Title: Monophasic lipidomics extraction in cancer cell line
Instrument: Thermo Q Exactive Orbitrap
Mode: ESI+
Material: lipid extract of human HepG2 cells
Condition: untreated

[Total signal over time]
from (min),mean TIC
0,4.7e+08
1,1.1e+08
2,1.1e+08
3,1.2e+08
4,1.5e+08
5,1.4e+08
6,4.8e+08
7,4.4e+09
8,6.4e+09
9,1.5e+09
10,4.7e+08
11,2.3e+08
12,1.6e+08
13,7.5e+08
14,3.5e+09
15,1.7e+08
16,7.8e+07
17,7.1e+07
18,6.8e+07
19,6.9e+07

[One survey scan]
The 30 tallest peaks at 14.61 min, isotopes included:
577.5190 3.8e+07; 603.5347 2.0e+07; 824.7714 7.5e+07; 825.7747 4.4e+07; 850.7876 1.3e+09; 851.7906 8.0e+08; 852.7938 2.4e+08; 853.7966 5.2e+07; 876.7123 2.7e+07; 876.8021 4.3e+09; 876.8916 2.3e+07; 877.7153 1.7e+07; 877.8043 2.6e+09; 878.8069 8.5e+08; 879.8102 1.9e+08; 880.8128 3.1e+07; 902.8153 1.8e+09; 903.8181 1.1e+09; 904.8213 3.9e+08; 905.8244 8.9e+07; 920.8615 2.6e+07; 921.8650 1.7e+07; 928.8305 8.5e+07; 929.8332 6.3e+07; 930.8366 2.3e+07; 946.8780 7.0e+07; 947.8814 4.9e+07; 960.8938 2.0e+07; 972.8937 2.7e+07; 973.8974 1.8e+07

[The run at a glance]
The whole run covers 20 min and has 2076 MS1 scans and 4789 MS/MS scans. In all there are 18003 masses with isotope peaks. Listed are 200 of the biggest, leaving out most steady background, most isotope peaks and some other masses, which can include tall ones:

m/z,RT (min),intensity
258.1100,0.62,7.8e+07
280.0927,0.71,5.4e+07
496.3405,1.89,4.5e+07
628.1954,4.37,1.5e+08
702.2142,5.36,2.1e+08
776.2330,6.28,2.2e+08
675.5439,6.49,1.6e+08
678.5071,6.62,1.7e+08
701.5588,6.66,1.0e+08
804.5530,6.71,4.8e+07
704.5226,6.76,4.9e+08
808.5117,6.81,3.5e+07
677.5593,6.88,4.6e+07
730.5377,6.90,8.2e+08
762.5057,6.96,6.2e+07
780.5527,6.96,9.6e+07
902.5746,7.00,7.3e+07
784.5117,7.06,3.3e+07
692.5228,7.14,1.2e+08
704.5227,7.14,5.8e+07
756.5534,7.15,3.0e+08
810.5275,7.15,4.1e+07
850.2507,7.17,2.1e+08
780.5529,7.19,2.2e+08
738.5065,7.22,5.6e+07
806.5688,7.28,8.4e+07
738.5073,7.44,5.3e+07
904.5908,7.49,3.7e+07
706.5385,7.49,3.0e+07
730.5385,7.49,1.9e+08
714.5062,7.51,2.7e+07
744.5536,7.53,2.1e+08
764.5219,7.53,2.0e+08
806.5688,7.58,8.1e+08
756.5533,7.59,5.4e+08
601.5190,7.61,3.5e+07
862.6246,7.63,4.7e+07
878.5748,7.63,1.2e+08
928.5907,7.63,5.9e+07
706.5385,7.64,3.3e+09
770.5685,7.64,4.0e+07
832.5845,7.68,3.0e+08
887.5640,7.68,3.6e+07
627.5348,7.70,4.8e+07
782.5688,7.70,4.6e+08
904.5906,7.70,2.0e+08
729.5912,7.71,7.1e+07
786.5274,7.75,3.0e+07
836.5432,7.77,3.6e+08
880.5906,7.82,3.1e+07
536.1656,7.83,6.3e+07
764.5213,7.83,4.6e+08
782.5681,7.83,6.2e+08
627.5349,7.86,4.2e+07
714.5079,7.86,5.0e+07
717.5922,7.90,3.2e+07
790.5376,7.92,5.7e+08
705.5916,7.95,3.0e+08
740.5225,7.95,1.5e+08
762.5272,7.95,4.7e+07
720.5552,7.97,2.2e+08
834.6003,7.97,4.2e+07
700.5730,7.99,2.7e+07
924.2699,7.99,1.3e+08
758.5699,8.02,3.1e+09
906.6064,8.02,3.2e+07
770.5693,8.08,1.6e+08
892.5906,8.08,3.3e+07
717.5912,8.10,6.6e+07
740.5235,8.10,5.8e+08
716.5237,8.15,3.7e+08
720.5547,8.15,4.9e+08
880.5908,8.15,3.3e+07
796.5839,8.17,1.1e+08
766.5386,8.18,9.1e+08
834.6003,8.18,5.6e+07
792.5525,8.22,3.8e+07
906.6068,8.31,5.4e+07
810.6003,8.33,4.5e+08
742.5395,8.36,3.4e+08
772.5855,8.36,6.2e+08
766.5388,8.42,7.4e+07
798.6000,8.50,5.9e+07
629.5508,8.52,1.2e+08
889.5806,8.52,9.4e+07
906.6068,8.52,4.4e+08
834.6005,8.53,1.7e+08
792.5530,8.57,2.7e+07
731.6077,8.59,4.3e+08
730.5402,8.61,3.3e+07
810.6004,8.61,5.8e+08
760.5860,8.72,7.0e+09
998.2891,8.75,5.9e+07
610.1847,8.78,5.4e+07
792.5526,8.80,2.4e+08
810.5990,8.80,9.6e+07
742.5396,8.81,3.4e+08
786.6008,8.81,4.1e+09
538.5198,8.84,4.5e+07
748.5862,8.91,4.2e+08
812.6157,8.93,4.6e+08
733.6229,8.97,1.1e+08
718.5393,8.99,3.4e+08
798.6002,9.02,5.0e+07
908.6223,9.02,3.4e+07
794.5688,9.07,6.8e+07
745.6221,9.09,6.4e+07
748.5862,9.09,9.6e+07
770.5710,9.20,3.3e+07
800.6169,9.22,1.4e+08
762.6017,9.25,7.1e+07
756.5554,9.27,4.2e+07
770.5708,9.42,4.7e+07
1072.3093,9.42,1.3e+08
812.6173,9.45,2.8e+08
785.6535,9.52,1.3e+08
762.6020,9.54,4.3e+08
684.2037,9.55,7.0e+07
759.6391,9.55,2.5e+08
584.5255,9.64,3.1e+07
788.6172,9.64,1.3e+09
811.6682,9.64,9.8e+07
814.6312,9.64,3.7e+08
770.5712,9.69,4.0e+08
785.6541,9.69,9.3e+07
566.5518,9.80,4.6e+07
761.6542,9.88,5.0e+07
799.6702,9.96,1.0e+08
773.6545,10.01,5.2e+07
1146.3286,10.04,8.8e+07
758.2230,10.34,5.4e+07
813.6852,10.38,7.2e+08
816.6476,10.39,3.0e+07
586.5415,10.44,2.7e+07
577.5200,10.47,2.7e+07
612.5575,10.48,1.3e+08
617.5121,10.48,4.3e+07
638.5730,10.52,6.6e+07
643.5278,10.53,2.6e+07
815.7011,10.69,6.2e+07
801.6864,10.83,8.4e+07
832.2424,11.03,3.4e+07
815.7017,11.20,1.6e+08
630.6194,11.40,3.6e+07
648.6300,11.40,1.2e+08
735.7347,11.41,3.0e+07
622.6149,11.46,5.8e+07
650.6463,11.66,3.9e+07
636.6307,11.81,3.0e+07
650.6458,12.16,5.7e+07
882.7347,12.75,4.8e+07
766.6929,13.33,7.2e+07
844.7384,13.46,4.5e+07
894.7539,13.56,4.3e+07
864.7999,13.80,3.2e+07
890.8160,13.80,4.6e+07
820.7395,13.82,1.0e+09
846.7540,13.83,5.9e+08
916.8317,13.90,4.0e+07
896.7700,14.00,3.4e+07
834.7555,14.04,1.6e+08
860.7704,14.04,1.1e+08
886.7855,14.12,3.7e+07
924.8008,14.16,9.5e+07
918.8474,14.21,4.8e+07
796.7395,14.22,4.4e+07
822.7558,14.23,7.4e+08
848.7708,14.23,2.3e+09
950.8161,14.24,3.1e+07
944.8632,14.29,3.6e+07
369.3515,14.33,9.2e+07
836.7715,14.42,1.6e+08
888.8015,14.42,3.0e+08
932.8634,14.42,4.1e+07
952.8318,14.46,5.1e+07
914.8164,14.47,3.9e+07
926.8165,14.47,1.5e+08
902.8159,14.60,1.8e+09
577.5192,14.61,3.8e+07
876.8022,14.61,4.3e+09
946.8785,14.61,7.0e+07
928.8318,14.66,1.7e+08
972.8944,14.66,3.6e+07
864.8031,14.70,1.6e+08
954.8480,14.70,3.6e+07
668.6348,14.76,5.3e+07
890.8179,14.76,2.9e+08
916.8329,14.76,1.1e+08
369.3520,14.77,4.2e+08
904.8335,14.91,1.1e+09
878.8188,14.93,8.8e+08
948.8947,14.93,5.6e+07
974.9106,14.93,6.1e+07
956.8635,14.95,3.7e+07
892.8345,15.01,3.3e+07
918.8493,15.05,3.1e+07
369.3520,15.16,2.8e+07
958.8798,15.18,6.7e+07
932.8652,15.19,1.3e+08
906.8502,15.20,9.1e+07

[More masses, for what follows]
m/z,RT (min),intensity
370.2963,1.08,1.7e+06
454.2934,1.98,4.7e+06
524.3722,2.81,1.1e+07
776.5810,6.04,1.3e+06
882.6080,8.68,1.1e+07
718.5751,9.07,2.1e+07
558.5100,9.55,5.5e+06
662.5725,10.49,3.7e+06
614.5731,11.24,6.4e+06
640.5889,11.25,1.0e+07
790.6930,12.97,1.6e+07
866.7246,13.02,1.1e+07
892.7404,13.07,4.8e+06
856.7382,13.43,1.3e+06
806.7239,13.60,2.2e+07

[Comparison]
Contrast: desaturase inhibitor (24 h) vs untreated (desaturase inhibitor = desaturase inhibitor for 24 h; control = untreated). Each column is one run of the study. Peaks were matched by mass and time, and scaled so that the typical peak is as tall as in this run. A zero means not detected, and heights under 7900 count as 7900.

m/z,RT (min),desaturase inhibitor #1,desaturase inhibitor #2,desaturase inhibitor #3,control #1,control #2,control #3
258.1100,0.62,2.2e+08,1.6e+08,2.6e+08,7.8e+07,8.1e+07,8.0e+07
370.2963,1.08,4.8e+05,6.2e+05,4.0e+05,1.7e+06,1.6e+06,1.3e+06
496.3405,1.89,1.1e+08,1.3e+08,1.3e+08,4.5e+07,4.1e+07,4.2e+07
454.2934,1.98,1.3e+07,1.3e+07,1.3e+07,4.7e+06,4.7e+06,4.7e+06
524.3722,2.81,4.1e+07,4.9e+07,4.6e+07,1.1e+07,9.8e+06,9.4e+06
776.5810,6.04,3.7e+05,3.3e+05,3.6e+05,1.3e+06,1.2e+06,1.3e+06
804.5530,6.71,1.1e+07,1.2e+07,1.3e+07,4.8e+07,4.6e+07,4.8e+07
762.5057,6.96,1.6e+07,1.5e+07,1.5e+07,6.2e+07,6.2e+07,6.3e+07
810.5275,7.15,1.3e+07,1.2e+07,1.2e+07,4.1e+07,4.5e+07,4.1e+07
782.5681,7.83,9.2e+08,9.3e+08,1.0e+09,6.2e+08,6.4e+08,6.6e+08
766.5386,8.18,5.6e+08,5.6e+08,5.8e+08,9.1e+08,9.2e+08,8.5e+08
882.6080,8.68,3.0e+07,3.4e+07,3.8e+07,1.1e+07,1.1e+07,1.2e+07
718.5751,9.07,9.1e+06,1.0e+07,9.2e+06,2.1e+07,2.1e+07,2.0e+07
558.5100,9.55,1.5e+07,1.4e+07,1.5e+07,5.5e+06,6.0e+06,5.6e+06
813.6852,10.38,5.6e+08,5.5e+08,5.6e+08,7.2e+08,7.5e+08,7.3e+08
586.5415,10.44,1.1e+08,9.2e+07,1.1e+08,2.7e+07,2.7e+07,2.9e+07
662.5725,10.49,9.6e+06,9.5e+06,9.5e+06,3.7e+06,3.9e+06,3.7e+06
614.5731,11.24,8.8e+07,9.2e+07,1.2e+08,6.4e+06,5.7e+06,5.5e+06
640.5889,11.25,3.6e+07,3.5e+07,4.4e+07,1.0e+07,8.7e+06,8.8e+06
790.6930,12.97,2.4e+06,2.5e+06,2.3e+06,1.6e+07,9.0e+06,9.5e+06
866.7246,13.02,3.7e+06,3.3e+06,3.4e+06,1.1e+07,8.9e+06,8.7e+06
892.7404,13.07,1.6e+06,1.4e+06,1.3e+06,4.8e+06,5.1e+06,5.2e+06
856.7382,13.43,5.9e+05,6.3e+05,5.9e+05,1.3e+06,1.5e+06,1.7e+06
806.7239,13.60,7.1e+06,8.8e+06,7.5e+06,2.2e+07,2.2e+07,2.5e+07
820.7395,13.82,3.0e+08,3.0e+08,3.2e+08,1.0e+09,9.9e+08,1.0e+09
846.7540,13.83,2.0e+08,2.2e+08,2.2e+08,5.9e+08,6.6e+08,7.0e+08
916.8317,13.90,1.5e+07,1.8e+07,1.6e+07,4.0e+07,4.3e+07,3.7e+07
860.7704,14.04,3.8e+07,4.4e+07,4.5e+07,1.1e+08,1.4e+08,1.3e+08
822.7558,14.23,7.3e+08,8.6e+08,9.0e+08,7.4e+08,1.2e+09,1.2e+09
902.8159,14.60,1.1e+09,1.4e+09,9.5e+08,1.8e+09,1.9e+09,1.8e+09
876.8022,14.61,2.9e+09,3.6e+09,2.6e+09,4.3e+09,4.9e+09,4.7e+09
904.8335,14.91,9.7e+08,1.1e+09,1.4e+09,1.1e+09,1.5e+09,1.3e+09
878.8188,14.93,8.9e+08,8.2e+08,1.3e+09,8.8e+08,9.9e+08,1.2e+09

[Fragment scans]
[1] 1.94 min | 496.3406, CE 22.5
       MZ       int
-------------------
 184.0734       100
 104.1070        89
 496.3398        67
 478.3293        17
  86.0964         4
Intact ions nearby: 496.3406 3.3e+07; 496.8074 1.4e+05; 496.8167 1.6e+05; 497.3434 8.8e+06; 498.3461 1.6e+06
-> lysophosphatidylcholine; LPC 16:0; C24H50NO7P; [M+H]+. Branching and the place of the chain on the backbone are not determined.
Peaks:
  m/z 496.3398 precursor
  m/z 478.3293 C24H49NO6P+ loss of H2O
  m/z 184.0734 C5H15NO4P+
  m/z 104.1070 C5H14NO+
  m/z 86.0964 C5H12N+

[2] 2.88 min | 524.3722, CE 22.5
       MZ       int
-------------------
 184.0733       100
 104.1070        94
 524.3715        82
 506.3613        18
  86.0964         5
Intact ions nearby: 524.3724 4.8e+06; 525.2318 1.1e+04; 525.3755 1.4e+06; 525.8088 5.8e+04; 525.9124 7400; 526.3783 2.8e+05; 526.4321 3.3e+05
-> lysophosphatidylcholine; LPC 18:0; C26H54NO7P; [M+H]+.
Peaks:
  m/z 524.3715 precursor
  m/z 506.3613 C26H53NO6P+ loss of H2O
  m/z 184.0733 C5H15NO4P+
  m/z 104.1070 C5H14NO+
  m/z 86.0964 C5H12N+

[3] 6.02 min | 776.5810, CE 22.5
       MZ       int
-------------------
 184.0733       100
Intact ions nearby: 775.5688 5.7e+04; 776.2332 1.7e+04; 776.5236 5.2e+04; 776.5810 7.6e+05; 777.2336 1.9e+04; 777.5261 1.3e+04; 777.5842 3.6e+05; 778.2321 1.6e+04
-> Tentatively the lipid PC 34:1;O (C42H82NO9P, [M+H]+).
Peaks:
  m/z 184.0733 C5H15NO4P+

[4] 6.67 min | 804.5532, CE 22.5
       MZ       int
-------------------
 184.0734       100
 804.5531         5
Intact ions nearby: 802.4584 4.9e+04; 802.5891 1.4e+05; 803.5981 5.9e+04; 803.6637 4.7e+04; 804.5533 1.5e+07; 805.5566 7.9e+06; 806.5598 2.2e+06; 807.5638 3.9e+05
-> Lipid PC 38:7 (C46H78NO8P, [M+H]+); chains and positions are not fixed.
Peaks:
  m/z 804.5531 precursor
  m/z 184.0734 C5H15NO4P+

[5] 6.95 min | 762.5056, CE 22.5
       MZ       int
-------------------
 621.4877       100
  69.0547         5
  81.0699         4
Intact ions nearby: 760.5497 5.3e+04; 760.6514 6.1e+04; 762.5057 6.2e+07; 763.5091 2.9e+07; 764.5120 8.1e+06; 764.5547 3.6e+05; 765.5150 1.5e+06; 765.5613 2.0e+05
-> [M+H]+ of PE 38:7, C43H72NO8P (rule-based lipid annotation).
Peaks:
  m/z 621.4877 C41H65O4+
  m/z 81.0699 C6H9+

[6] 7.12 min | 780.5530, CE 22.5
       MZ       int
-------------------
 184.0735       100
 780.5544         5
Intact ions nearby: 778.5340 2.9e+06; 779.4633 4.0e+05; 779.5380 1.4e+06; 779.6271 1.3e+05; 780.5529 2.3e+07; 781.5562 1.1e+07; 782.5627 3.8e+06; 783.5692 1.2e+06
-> Likely the lipid PC 36:5 (C44H78NO8P, [M+H]+).
Peaks:
  m/z 780.5544 precursor
  m/z 184.0735 C5H15NO4P+

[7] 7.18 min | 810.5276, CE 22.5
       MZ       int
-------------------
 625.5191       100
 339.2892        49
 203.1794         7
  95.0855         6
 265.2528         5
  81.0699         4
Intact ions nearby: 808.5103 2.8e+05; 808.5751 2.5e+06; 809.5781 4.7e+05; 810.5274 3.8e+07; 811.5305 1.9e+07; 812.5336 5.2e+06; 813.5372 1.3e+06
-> [M+H]+ of PS 38:5, C44H76NO10P (rule-based lipid annotation). Only the total of carbons and double bonds is known.
Peaks:
  m/z 339.2892 C21H39O3+
  m/z 265.2528 C18H33O+
  m/z 203.1794 C15H23+
  m/z 95.0855 C7H11+
  m/z 81.0699 C6H9+

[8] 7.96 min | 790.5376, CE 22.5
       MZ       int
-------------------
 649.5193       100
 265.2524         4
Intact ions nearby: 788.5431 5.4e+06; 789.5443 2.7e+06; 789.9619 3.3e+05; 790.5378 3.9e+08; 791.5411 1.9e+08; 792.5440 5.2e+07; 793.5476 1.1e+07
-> [M+H]+ of PE 40:7, C45H76NO8P (rule-based lipid annotation).
Peaks:
  m/z 649.5193 C43H69O4+
  m/z 265.2524 C18H33O+

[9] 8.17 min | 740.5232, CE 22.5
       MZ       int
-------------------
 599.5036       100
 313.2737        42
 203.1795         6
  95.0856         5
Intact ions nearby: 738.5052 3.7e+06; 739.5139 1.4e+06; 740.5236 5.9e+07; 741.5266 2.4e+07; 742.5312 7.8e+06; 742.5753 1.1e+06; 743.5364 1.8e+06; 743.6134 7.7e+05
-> PE 36:4, C41H74NO8P, [M+H]+; phosphatidylethanolamine by its class-specific fragments.
Peaks:
  m/z 599.5036 C39H67O4+
  m/z 313.2737 C19H37O3+
  m/z 203.1795 C15H23+
  m/z 95.0856 C7H11+

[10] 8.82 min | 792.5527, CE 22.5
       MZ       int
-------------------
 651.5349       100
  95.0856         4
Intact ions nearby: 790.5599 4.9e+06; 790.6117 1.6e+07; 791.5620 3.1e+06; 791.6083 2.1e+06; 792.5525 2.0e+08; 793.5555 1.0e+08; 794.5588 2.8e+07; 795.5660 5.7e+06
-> Fragments are those of a phosphatidylethanolamine. Mass fits PE 40:6, C45H78NO8P, as [M+H]+.
Peaks:
  m/z 651.5349 C43H71O4+
  m/z 95.0856 C7H11+

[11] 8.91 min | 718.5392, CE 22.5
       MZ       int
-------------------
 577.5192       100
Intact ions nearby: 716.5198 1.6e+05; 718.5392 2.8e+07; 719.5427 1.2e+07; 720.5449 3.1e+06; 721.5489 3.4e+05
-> [M+H]+ of PE 34:1, C39H76NO8P (rule-based lipid annotation). Only the total of carbons and double bonds is known.
Peaks:
  m/z 577.5192 C37H69O4+

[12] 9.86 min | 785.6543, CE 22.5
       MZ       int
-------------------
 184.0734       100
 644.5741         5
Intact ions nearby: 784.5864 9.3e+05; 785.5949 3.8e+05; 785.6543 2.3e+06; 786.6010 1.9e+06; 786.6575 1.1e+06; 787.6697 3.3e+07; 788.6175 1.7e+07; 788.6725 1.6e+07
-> Lipid SM 40:2;O2 (C45H89N2O6P, [M+H]+); chains and positions are not fixed.
Peaks:
  m/z 644.5741 C38H79NO4P+
  m/z 184.0734 C5H15NO4P+

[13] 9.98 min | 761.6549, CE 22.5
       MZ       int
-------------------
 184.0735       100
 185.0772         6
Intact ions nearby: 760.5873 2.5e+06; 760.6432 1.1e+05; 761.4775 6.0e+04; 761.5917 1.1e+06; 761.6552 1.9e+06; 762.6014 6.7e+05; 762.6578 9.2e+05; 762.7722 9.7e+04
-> Lipid SM 38:0;O2 (C43H89N2O6P, [M+H]+); chains and positions are not fixed.
Peaks:
  m/z 184.0735 C5H15NO4P+

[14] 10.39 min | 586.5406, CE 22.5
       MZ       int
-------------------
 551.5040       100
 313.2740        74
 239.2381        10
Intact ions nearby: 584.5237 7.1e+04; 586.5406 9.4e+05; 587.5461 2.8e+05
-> diacylglycerol; DG 16:0_16:0; C35H68O5; [M+NH4]+. The spectrum gives chain length, not branching or attachment site.
Peaks:
  m/z 551.5040 C35H67O4+ loss of H2O + NH3
  m/z 313.2740 C19H37O3+
  m/z 239.2381 C16H31O+

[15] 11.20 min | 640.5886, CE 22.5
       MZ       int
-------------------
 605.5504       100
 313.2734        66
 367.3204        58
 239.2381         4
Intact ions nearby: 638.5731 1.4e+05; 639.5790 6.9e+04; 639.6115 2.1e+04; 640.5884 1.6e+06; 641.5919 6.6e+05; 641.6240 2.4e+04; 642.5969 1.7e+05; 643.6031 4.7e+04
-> Lipid: DG 16:0_20:1 (C39H74O5, [M+NH4]+).
Peaks:
  m/z 605.5504 C39H73O4+ loss of H2O + NH3
  m/z 367.3204 C23H43O3+
  m/z 313.2734 C19H37O3+
  m/z 239.2381 C16H31O+

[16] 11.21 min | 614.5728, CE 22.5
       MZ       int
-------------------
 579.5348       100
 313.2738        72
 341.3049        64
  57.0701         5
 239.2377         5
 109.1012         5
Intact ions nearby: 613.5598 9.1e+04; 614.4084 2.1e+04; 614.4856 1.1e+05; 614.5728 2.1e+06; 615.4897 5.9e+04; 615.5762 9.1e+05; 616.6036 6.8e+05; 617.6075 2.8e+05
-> Level 3: DG 16:0_18:0 | C37H72O5 | [M+NH4]+.
Peaks:
  m/z 579.5348 C37H71O4+ loss of H2O + NH3
  m/z 341.3049 C21H41O3+
  m/z 313.2738 C19H37O3+
  m/z 239.2377 C16H31O+
  m/z 109.1012 C8H13+
  m/z 57.0701 C4H9+

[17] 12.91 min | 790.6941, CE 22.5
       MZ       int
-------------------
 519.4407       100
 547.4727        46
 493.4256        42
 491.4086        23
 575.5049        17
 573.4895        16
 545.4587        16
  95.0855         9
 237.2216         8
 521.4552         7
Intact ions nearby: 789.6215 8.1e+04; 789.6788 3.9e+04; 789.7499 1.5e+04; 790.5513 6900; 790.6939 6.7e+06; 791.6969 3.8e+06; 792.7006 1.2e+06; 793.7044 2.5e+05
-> triacylglycerol; TG 46:3; C49H88O6; [M+NH4]+. Only the total of carbons and double bonds is known.
Peaks:
  m/z 575.5049 C37H67O4+
  m/z 573.4895 C37H65O4+
  m/z 547.4727 C35H63O4+
  m/z 545.4587 C35H61O4+
  m/z 521.4552 C33H61O4+
  m/z 519.4407 C33H59O4+
  m/z 493.4256 C31H57O4+
  m/z 491.4086 C31H55O4+
  m/z 237.2216 C16H29O+
  m/z 95.0855 C7H11+

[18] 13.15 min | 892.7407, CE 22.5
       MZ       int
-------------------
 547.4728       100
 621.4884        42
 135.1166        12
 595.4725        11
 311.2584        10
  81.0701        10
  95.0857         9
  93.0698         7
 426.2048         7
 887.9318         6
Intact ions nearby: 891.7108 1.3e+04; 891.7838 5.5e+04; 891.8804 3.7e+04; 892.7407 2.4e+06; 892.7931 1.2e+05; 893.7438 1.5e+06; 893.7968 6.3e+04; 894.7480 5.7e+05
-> triacylglycerol; TG 54:8; C57H94O6; [M+NH4]+. Only the total of carbons and double bonds is known.
Peaks:
  m/z 621.4884 C41H65O4+
  m/z 595.4725 C39H63O4+
  m/z 547.4728 C35H63O4+
  m/z 311.2584 C19H35O3+
  m/z 135.1166 C10H15+
  m/z 95.0857 C7H11+
  m/z 93.0698 C7H9+
  m/z 81.0701 C6H9+

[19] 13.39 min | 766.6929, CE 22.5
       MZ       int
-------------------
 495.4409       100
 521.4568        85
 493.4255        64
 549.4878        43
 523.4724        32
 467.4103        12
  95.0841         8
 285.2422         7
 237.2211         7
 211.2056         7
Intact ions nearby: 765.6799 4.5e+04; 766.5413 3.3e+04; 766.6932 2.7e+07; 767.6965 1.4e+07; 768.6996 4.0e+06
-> Lipid: TG 44:1 (C47H88O6, [M+NH4]+).
Peaks:
  m/z 549.4878 C35H65O4+
  m/z 523.4724 C33H63O4+
  m/z 521.4568 C33H61O4+
  m/z 495.4409 C31H59O4+
  m/z 493.4255 C31H57O4+
  m/z 467.4103 C29H55O4+
  m/z 285.2422 C17H33O3+
  m/z 237.2211 C16H29O+
  m/z 211.2056 C14H27O+

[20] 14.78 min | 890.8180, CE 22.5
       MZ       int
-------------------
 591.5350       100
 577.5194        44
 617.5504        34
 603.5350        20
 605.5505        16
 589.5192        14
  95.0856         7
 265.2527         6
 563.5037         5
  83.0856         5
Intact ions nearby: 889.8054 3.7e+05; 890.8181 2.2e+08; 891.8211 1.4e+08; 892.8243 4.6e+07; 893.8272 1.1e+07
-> Lipid: TG 53:2 (C56H104O6, [M+NH4]+). Only the total of carbons and double bonds is known.
Peaks:
  m/z 617.5504 C40H73O4+
  m/z 605.5505 C39H73O4+
  m/z 603.5350 C39H71O4+
  m/z 591.5350 C38H71O4+
  m/z 589.5192 C38H69O4+
  m/z 577.5194 C37H69O4+
  m/z 563.5037 C36H67O4+
  m/z 265.2527 C18H33O+
  m/z 95.0856 C7H11+
  m/z 83.0856 C6H11+

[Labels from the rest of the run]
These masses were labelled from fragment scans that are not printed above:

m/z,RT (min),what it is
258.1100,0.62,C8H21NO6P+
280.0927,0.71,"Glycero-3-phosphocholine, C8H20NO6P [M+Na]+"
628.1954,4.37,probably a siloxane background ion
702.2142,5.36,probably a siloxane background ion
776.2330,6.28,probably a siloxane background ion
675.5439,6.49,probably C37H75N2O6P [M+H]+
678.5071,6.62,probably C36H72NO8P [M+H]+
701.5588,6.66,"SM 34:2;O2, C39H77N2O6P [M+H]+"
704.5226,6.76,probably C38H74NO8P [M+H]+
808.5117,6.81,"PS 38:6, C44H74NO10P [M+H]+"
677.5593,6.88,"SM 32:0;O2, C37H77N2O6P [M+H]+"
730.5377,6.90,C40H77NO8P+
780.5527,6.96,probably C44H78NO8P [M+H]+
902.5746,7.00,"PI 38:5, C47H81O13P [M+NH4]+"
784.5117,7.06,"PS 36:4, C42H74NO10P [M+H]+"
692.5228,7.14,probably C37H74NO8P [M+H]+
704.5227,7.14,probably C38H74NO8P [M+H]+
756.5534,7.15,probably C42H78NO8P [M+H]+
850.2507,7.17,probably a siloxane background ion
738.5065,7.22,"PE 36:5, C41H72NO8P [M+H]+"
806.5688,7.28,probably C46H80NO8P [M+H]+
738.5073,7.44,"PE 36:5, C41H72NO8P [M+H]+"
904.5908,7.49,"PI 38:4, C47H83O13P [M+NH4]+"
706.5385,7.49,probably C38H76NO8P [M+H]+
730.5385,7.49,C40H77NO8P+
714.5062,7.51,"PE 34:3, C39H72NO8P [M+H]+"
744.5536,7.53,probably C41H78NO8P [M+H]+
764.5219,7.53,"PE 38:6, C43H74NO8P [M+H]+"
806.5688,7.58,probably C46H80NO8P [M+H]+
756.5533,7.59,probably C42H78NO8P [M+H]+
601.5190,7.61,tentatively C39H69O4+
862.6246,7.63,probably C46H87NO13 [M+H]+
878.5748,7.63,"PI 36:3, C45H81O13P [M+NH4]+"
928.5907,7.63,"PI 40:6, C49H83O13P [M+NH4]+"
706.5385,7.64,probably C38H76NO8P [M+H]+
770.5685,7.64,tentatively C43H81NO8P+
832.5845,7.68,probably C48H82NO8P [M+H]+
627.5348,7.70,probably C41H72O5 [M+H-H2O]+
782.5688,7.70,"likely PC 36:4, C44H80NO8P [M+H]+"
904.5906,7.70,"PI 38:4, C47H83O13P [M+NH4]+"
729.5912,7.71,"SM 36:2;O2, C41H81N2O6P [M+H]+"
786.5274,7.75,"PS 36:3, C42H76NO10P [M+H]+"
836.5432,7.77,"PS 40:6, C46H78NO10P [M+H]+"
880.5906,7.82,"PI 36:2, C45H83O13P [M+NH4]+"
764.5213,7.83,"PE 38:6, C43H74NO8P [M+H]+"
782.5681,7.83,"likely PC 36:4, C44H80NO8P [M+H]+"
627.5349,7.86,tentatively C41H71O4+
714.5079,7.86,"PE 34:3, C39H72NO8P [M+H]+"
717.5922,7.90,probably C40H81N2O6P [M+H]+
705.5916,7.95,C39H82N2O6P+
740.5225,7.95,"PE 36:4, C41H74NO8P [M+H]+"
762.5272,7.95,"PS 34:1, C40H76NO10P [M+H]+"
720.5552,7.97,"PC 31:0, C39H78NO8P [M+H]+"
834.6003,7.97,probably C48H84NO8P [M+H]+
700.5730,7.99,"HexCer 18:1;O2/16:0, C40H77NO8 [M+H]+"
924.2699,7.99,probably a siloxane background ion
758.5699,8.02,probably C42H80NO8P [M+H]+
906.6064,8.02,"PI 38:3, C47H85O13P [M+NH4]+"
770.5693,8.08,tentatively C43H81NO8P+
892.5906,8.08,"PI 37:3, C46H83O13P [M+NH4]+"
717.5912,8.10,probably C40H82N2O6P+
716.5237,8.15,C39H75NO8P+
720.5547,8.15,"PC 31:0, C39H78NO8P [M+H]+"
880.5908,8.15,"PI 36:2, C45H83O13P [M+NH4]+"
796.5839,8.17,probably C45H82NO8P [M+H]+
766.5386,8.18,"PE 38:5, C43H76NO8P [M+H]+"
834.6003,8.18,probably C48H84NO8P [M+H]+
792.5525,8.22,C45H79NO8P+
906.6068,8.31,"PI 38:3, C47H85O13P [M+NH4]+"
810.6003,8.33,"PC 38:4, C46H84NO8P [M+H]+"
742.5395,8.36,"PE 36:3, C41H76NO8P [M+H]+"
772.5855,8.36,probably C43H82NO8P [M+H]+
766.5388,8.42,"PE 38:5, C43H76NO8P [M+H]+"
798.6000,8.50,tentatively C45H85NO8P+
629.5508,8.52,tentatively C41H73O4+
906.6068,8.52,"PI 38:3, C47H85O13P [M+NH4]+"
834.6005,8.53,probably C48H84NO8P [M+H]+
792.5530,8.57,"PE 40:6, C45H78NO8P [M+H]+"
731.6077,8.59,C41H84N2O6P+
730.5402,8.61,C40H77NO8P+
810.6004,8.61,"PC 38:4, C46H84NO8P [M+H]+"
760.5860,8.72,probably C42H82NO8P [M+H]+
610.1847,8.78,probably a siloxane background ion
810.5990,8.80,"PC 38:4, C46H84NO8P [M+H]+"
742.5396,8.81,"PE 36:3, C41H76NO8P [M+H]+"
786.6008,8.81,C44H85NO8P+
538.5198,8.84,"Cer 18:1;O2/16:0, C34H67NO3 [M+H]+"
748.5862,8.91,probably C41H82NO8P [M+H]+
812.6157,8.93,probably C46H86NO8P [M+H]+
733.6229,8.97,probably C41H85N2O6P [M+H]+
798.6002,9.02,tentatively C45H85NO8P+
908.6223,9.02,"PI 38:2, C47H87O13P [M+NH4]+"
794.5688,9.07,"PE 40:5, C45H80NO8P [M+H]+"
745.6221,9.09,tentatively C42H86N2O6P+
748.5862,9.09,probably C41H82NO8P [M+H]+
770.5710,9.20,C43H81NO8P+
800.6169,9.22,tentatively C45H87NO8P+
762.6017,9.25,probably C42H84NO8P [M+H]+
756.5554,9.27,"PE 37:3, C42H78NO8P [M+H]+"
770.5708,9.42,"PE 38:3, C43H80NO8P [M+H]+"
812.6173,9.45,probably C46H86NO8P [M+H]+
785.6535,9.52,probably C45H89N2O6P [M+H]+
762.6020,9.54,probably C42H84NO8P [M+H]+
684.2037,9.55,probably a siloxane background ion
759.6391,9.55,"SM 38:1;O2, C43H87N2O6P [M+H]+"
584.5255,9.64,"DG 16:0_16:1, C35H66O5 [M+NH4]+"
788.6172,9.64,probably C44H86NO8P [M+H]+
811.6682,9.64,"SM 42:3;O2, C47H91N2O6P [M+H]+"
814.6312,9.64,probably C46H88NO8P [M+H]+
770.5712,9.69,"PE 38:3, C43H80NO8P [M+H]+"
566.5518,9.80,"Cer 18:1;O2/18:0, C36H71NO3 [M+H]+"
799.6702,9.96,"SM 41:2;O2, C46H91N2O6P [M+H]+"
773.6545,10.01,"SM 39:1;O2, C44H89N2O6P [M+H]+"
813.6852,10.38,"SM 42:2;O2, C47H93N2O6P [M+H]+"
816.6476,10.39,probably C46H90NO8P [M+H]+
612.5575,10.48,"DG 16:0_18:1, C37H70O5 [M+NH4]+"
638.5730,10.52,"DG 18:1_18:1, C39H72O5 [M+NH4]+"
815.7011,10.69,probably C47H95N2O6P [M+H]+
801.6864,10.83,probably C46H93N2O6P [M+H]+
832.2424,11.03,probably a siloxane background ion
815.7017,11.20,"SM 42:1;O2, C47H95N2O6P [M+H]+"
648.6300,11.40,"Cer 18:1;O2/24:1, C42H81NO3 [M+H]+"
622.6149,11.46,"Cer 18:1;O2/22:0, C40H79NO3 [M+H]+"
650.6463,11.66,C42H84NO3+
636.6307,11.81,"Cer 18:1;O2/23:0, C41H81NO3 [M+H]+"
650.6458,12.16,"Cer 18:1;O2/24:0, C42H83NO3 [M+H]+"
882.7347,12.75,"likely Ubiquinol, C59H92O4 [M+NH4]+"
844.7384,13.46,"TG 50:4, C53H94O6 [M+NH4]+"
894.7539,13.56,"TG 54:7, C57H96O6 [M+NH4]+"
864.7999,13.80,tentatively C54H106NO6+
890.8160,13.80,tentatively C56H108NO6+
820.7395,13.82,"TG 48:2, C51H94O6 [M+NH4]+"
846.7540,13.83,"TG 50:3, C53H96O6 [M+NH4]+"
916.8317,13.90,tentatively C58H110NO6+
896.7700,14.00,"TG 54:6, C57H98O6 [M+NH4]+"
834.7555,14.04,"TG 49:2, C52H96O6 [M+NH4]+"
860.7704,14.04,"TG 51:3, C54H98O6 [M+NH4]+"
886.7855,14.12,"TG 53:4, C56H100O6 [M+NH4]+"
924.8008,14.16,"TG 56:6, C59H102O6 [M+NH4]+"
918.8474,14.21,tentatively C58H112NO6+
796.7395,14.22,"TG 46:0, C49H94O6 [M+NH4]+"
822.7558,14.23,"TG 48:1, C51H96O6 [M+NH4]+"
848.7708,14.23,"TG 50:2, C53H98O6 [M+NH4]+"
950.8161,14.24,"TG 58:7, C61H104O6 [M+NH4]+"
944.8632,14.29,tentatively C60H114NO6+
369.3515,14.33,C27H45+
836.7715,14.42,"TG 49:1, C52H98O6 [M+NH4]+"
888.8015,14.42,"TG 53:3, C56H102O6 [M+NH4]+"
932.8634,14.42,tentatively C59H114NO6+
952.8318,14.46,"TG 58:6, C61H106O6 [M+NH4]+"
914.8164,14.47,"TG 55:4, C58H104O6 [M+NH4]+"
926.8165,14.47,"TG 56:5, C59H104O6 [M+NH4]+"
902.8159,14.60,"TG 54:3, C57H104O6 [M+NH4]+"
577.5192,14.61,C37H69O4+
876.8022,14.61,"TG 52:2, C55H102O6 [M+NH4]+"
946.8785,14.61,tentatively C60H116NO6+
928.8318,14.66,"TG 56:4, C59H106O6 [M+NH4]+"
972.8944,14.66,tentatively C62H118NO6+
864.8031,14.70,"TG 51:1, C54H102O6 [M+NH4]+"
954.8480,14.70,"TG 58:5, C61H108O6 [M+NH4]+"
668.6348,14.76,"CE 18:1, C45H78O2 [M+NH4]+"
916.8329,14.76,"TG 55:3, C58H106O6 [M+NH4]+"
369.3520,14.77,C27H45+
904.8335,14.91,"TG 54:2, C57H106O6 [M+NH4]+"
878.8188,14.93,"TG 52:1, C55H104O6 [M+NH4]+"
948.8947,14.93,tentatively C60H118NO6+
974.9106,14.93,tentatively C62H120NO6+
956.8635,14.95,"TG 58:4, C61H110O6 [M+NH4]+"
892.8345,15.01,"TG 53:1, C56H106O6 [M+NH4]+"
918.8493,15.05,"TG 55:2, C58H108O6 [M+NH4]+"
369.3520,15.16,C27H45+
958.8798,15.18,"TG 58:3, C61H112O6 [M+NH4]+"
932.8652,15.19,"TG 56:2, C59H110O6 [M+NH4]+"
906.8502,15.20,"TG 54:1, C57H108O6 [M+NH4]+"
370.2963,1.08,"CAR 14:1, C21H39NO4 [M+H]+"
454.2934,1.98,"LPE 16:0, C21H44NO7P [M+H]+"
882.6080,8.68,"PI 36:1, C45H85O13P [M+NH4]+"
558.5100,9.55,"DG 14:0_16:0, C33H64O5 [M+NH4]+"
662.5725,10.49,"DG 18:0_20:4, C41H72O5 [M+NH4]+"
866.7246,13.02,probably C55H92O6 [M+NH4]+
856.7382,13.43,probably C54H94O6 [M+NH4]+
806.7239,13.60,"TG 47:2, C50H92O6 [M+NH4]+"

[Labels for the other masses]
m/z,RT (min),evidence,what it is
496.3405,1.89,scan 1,"LPC 16:0, C24H50NO7P [M+H]+"
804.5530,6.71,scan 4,"PC 38:7, C46H78NO8P [M+H]+"
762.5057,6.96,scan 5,"PE 38:7, C43H72NO8P [M+H]+"
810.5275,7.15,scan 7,"PS 38:5, C44H76NO10P [M+H]+"
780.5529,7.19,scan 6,"likely PC 36:5, C44H78NO8P [M+H]+"
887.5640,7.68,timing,probably [M+H]+ of the molecule that gives 904.5906 (PI 38:4)
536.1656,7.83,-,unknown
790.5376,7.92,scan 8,"PE 40:7, C45H76NO8P [M+H]+"
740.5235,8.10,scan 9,"PE 36:4, C41H74NO8P [M+H]+"
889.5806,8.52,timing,probably [M+H]+ of the molecule that gives 906.6068 (PI 38:3)
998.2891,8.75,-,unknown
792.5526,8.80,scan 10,"PE 40:6, C45H78NO8P [M+H]+"
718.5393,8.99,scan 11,"PE 34:1, C39H76NO8P [M+H]+"
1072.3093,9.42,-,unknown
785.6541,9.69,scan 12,"SM 40:2;O2, C45H89N2O6P [M+H]+"
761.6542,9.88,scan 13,"SM 38:0;O2, C43H89N2O6P [M+H]+"
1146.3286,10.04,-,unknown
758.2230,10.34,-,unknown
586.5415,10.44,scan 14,"DG 16:0_16:0, C35H68O5 [M+NH4]+"
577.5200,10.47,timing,probably [M+H-H2O]+ of the molecule that gives 612.5575 (DG 16:0_18:1)
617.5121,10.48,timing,probably [M+Na]+ of the molecule that gives 612.5575 (DG 16:0_18:1)
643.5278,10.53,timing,probably [M+Na]+ of the molecule that gives 638.5730 (DG 18:1_18:1)
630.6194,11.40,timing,probably [M+H-H2O]+ of the molecule that gives 648.6300 (Cer 18:1;O2/24:1)
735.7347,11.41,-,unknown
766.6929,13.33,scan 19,"TG 44:1, C47H88O6 [M+NH4]+"
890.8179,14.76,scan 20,"TG 53:2, C56H104O6 [M+NH4]+"
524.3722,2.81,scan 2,"LPC 18:0, C26H54NO7P [M+H]+"
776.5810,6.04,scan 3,"tentatively PC 34:1;O, C42H82NO9P [M+H]+"
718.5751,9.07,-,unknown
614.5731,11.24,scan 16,"DG 16:0_18:0, C37H72O5 [M+NH4]+"
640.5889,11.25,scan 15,"DG 16:0_20:1, C39H74O5 [M+NH4]+"
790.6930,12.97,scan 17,"TG 46:3, C49H88O6 [M+NH4]+"
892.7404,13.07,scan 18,"TG 54:8, C57H94O6 [M+NH4]+"

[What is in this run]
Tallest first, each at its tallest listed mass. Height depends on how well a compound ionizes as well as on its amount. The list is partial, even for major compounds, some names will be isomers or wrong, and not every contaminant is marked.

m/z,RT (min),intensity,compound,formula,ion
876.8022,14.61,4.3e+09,TG 52:2,C55H102O6,[M+NH4]+
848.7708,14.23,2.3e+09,TG 50:2,C53H98O6,[M+NH4]+
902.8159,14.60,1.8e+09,TG 54:3,C57H104O6,[M+NH4]+
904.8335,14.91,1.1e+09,TG 54:2,C57H106O6,[M+NH4]+
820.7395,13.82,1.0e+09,TG 48:2,C51H94O6,[M+NH4]+
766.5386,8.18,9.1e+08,PE 38:5,C43H76NO8P,[M+H]+
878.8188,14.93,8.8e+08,TG 52:1,C55H104O6,[M+NH4]+
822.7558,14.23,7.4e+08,TG 48:1,C51H96O6,[M+NH4]+
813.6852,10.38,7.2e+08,SM 42:2;O2,C47H93N2O6P,[M+H]+
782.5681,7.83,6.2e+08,likely PC 36:4,C44H80NO8P,[M+H]+
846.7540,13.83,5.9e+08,TG 50:3,C53H96O6,[M+NH4]+
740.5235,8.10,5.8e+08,PE 36:4,C41H74NO8P,[M+H]+
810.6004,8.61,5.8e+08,PC 38:4,C46H84NO8P,[M+H]+
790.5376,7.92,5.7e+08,PE 40:7,C45H76NO8P,[M+H]+
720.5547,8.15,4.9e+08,PC 31:0,C39H78NO8P,[M+H]+
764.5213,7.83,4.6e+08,PE 38:6,C43H74NO8P,[M+H]+
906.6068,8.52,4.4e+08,PI 38:3,C47H85O13P,[M+NH4]+
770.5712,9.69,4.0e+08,PE 38:3,C43H80NO8P,[M+H]+
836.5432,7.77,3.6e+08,PS 40:6,C46H78NO10P,[M+H]+
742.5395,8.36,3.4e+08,PE 36:3,C41H76NO8P,[M+H]+
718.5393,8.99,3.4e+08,PE 34:1,C39H76NO8P,[M+H]+
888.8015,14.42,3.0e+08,TG 53:3,C56H102O6,[M+NH4]+
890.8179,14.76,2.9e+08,TG 53:2,C56H104O6,[M+NH4]+
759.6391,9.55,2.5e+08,SM 38:1;O2,C43H87N2O6P,[M+H]+
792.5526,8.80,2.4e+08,PE 40:6,C45H78NO8P,[M+H]+
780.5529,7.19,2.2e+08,likely PC 36:5,C44H78NO8P,[M+H]+
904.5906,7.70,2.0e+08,PI 38:4,C47H83O13P,[M+NH4]+
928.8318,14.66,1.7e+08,TG 56:4,C59H106O6,[M+NH4]+
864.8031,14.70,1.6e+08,TG 51:1,C54H102O6,[M+NH4]+
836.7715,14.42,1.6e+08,TG 49:1,C52H98O6,[M+NH4]+
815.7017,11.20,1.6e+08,SM 42:1;O2,C47H95N2O6P,[M+H]+
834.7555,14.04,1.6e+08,TG 49:2,C52H96O6,[M+NH4]+
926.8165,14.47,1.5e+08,TG 56:5,C59H104O6,[M+NH4]+
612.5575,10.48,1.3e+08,DG 16:0_18:1,C37H70O5,[M+NH4]+
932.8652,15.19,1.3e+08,TG 56:2,C59H110O6,[M+NH4]+
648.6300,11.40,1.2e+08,Cer 18:1;O2/24:1,C42H81NO3,[M+H]+
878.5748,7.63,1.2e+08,PI 36:3,C45H81O13P,[M+NH4]+
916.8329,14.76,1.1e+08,TG 55:3,C58H106O6,[M+NH4]+
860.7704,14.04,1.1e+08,TG 51:3,C54H98O6,[M+NH4]+
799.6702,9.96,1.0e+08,SM 41:2;O2,C46H91N2O6P,[M+H]+
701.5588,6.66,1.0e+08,SM 34:2;O2,C39H77N2O6P,[M+H]+
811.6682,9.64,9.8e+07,SM 42:3;O2,C47H91N2O6P,[M+H]+
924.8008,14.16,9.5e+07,TG 56:6,C59H102O6,[M+NH4]+
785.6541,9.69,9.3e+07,SM 40:2;O2,C45H89N2O6P,[M+H]+
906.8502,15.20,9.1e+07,TG 54:1,C57H108O6,[M+NH4]+
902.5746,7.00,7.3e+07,PI 38:5,C47H81O13P,[M+NH4]+
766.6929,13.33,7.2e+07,TG 44:1,C47H88O6,[M+NH4]+
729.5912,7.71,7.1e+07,SM 36:2;O2,C41H81N2O6P,[M+H]+
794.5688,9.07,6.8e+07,PE 40:5,C45H80NO8P,[M+H]+
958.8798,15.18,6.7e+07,TG 58:3,C61H112O6,[M+NH4]+
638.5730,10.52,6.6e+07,DG 18:1_18:1,C39H72O5,[M+NH4]+
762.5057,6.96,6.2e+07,PE 38:7,C43H72NO8P,[M+H]+
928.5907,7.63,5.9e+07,PI 40:6,C49H83O13P,[M+NH4]+
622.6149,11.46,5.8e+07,Cer 18:1;O2/22:0,C40H79NO3,[M+H]+
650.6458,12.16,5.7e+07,Cer 18:1;O2/24:0,C42H83NO3,[M+H]+
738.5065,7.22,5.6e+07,PE 36:5,C41H72NO8P,[M+H]+
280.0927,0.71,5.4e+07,Glycero-3-phosphocholine,C8H20NO6P,[M+Na]+
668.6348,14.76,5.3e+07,CE 18:1,C45H78O2,[M+NH4]+
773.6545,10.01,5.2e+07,SM 39:1;O2,C44H89N2O6P,[M+H]+
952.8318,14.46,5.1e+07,TG 58:6,C61H106O6,[M+NH4]+
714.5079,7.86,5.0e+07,PE 34:3,C39H72NO8P,[M+H]+
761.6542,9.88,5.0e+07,SM 38:0;O2,C43H89N2O6P,[M+H]+
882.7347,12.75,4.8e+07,likely Ubiquinol,C59H92O4,[M+NH4]+
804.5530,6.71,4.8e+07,PC 38:7,C46H78NO8P,[M+H]+
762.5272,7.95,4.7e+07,PS 34:1,C40H76NO10P,[M+H]+
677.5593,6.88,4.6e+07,SM 32:0;O2,C37H77N2O6P,[M+H]+
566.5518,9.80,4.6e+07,Cer 18:1;O2/18:0,C36H71NO3,[M+H]+
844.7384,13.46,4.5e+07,TG 50:4,C53H94O6,[M+NH4]+
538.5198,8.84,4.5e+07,Cer 18:1;O2/16:0,C34H67NO3,[M+H]+
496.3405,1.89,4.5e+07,LPC 16:0,C24H50NO7P,[M+H]+

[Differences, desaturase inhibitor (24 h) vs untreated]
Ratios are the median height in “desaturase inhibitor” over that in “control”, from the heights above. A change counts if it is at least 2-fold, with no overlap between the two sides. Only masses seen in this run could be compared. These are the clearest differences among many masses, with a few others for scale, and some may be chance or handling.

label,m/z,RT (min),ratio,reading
"DG 16:0_18:0, C37H72O5 [M+NH4]+",614.5731,11.24,16,up in desaturase inhibitor
"LPC 18:0, C26H54NO7P [M+H]+",524.3722,2.81,4.7,up in desaturase inhibitor
"DG 16:0_20:1, C39H74O5 [M+NH4]+",640.5889,11.25,4.1,up in desaturase inhibitor
"DG 16:0_16:0, C35H68O5 [M+NH4]+",586.5415,10.44,4.1,up in desaturase inhibitor
"LPC 16:0, C24H50NO7P [M+H]+",496.3405,1.89,3.1,up in desaturase inhibitor
"PI 36:1, C45H85O13P [M+NH4]+",882.6080,8.68,3.1,up in desaturase inhibitor
"LPE 16:0, C21H44NO7P [M+H]+",454.2934,1.98,2.8,up in desaturase inhibitor
C8H21NO6P+,258.1100,0.62,2.8,up in desaturase inhibitor
"DG 14:0_16:0, C33H64O5 [M+NH4]+",558.5100,9.55,2.7,up in desaturase inhibitor
"DG 18:0_20:4, C41H72O5 [M+NH4]+",662.5725,10.49,2.6,up in desaturase inhibitor
"likely PC 36:4, C44H80NO8P [M+H]+",782.5681,7.83,1.45,no clear difference
"TG 52:1, C55H104O6 [M+NH4]+",878.8188,14.93,0.9,no clear difference
"TG 54:2, C57H106O6 [M+NH4]+",904.8335,14.91,0.85,no clear difference
"SM 42:2;O2, C47H93N2O6P [M+H]+",813.6852,10.38,0.77,no clear difference
"TG 48:1, C51H96O6 [M+NH4]+",822.7558,14.23,0.72,no clear difference
"TG 52:2, C55H102O6 [M+NH4]+",876.8022,14.61,0.62,no clear difference
"PE 38:5, C43H76NO8P [M+H]+",766.5386,8.18,0.62,no clear difference
"TG 54:3, C57H104O6 [M+NH4]+",902.8159,14.60,0.61,no clear difference
unknown,718.5751,9.07,0.44,down in desaturase inhibitor
tentatively C58H110NO6+,916.8317,13.90,0.4,down in desaturase inhibitor
probably C54H94O6 [M+NH4]+,856.7382,13.43,0.39,down in desaturase inhibitor
probably C55H92O6 [M+NH4]+,866.7246,13.02,0.38,down in desaturase inhibitor
"TG 47:2, C50H92O6 [M+NH4]+",806.7239,13.60,0.34,down in desaturase inhibitor
"TG 51:3, C54H98O6 [M+NH4]+",860.7704,14.04,0.34,down in desaturase inhibitor
"TG 50:3, C53H96O6 [M+NH4]+",846.7540,13.83,0.33,down in desaturase inhibitor
"TG 48:2, C51H94O6 [M+NH4]+",820.7395,13.82,0.3,down in desaturase inhibitor
"CAR 14:1, C21H39NO4 [M+H]+",370.2963,1.08,0.3,down in desaturase inhibitor
"PS 38:5, C44H76NO10P [M+H]+",810.5275,7.15,0.29,down in desaturase inhibitor
"tentatively PC 34:1;O, C42H82NO9P [M+H]+",776.5810,6.04,0.28,down in desaturase inhibitor
"TG 54:8, C57H94O6 [M+NH4]+",892.7404,13.07,0.27,down in desaturase inhibitor
"TG 46:3, C49H88O6 [M+NH4]+",790.6930,12.97,0.253,down in desaturase inhibitor
"PC 38:7, C46H78NO8P [M+H]+",804.5530,6.71,0.25,down in desaturase inhibitor
"PE 38:7, C43H72NO8P [M+H]+",762.5057,6.96,0.24,down in desaturase inhibitor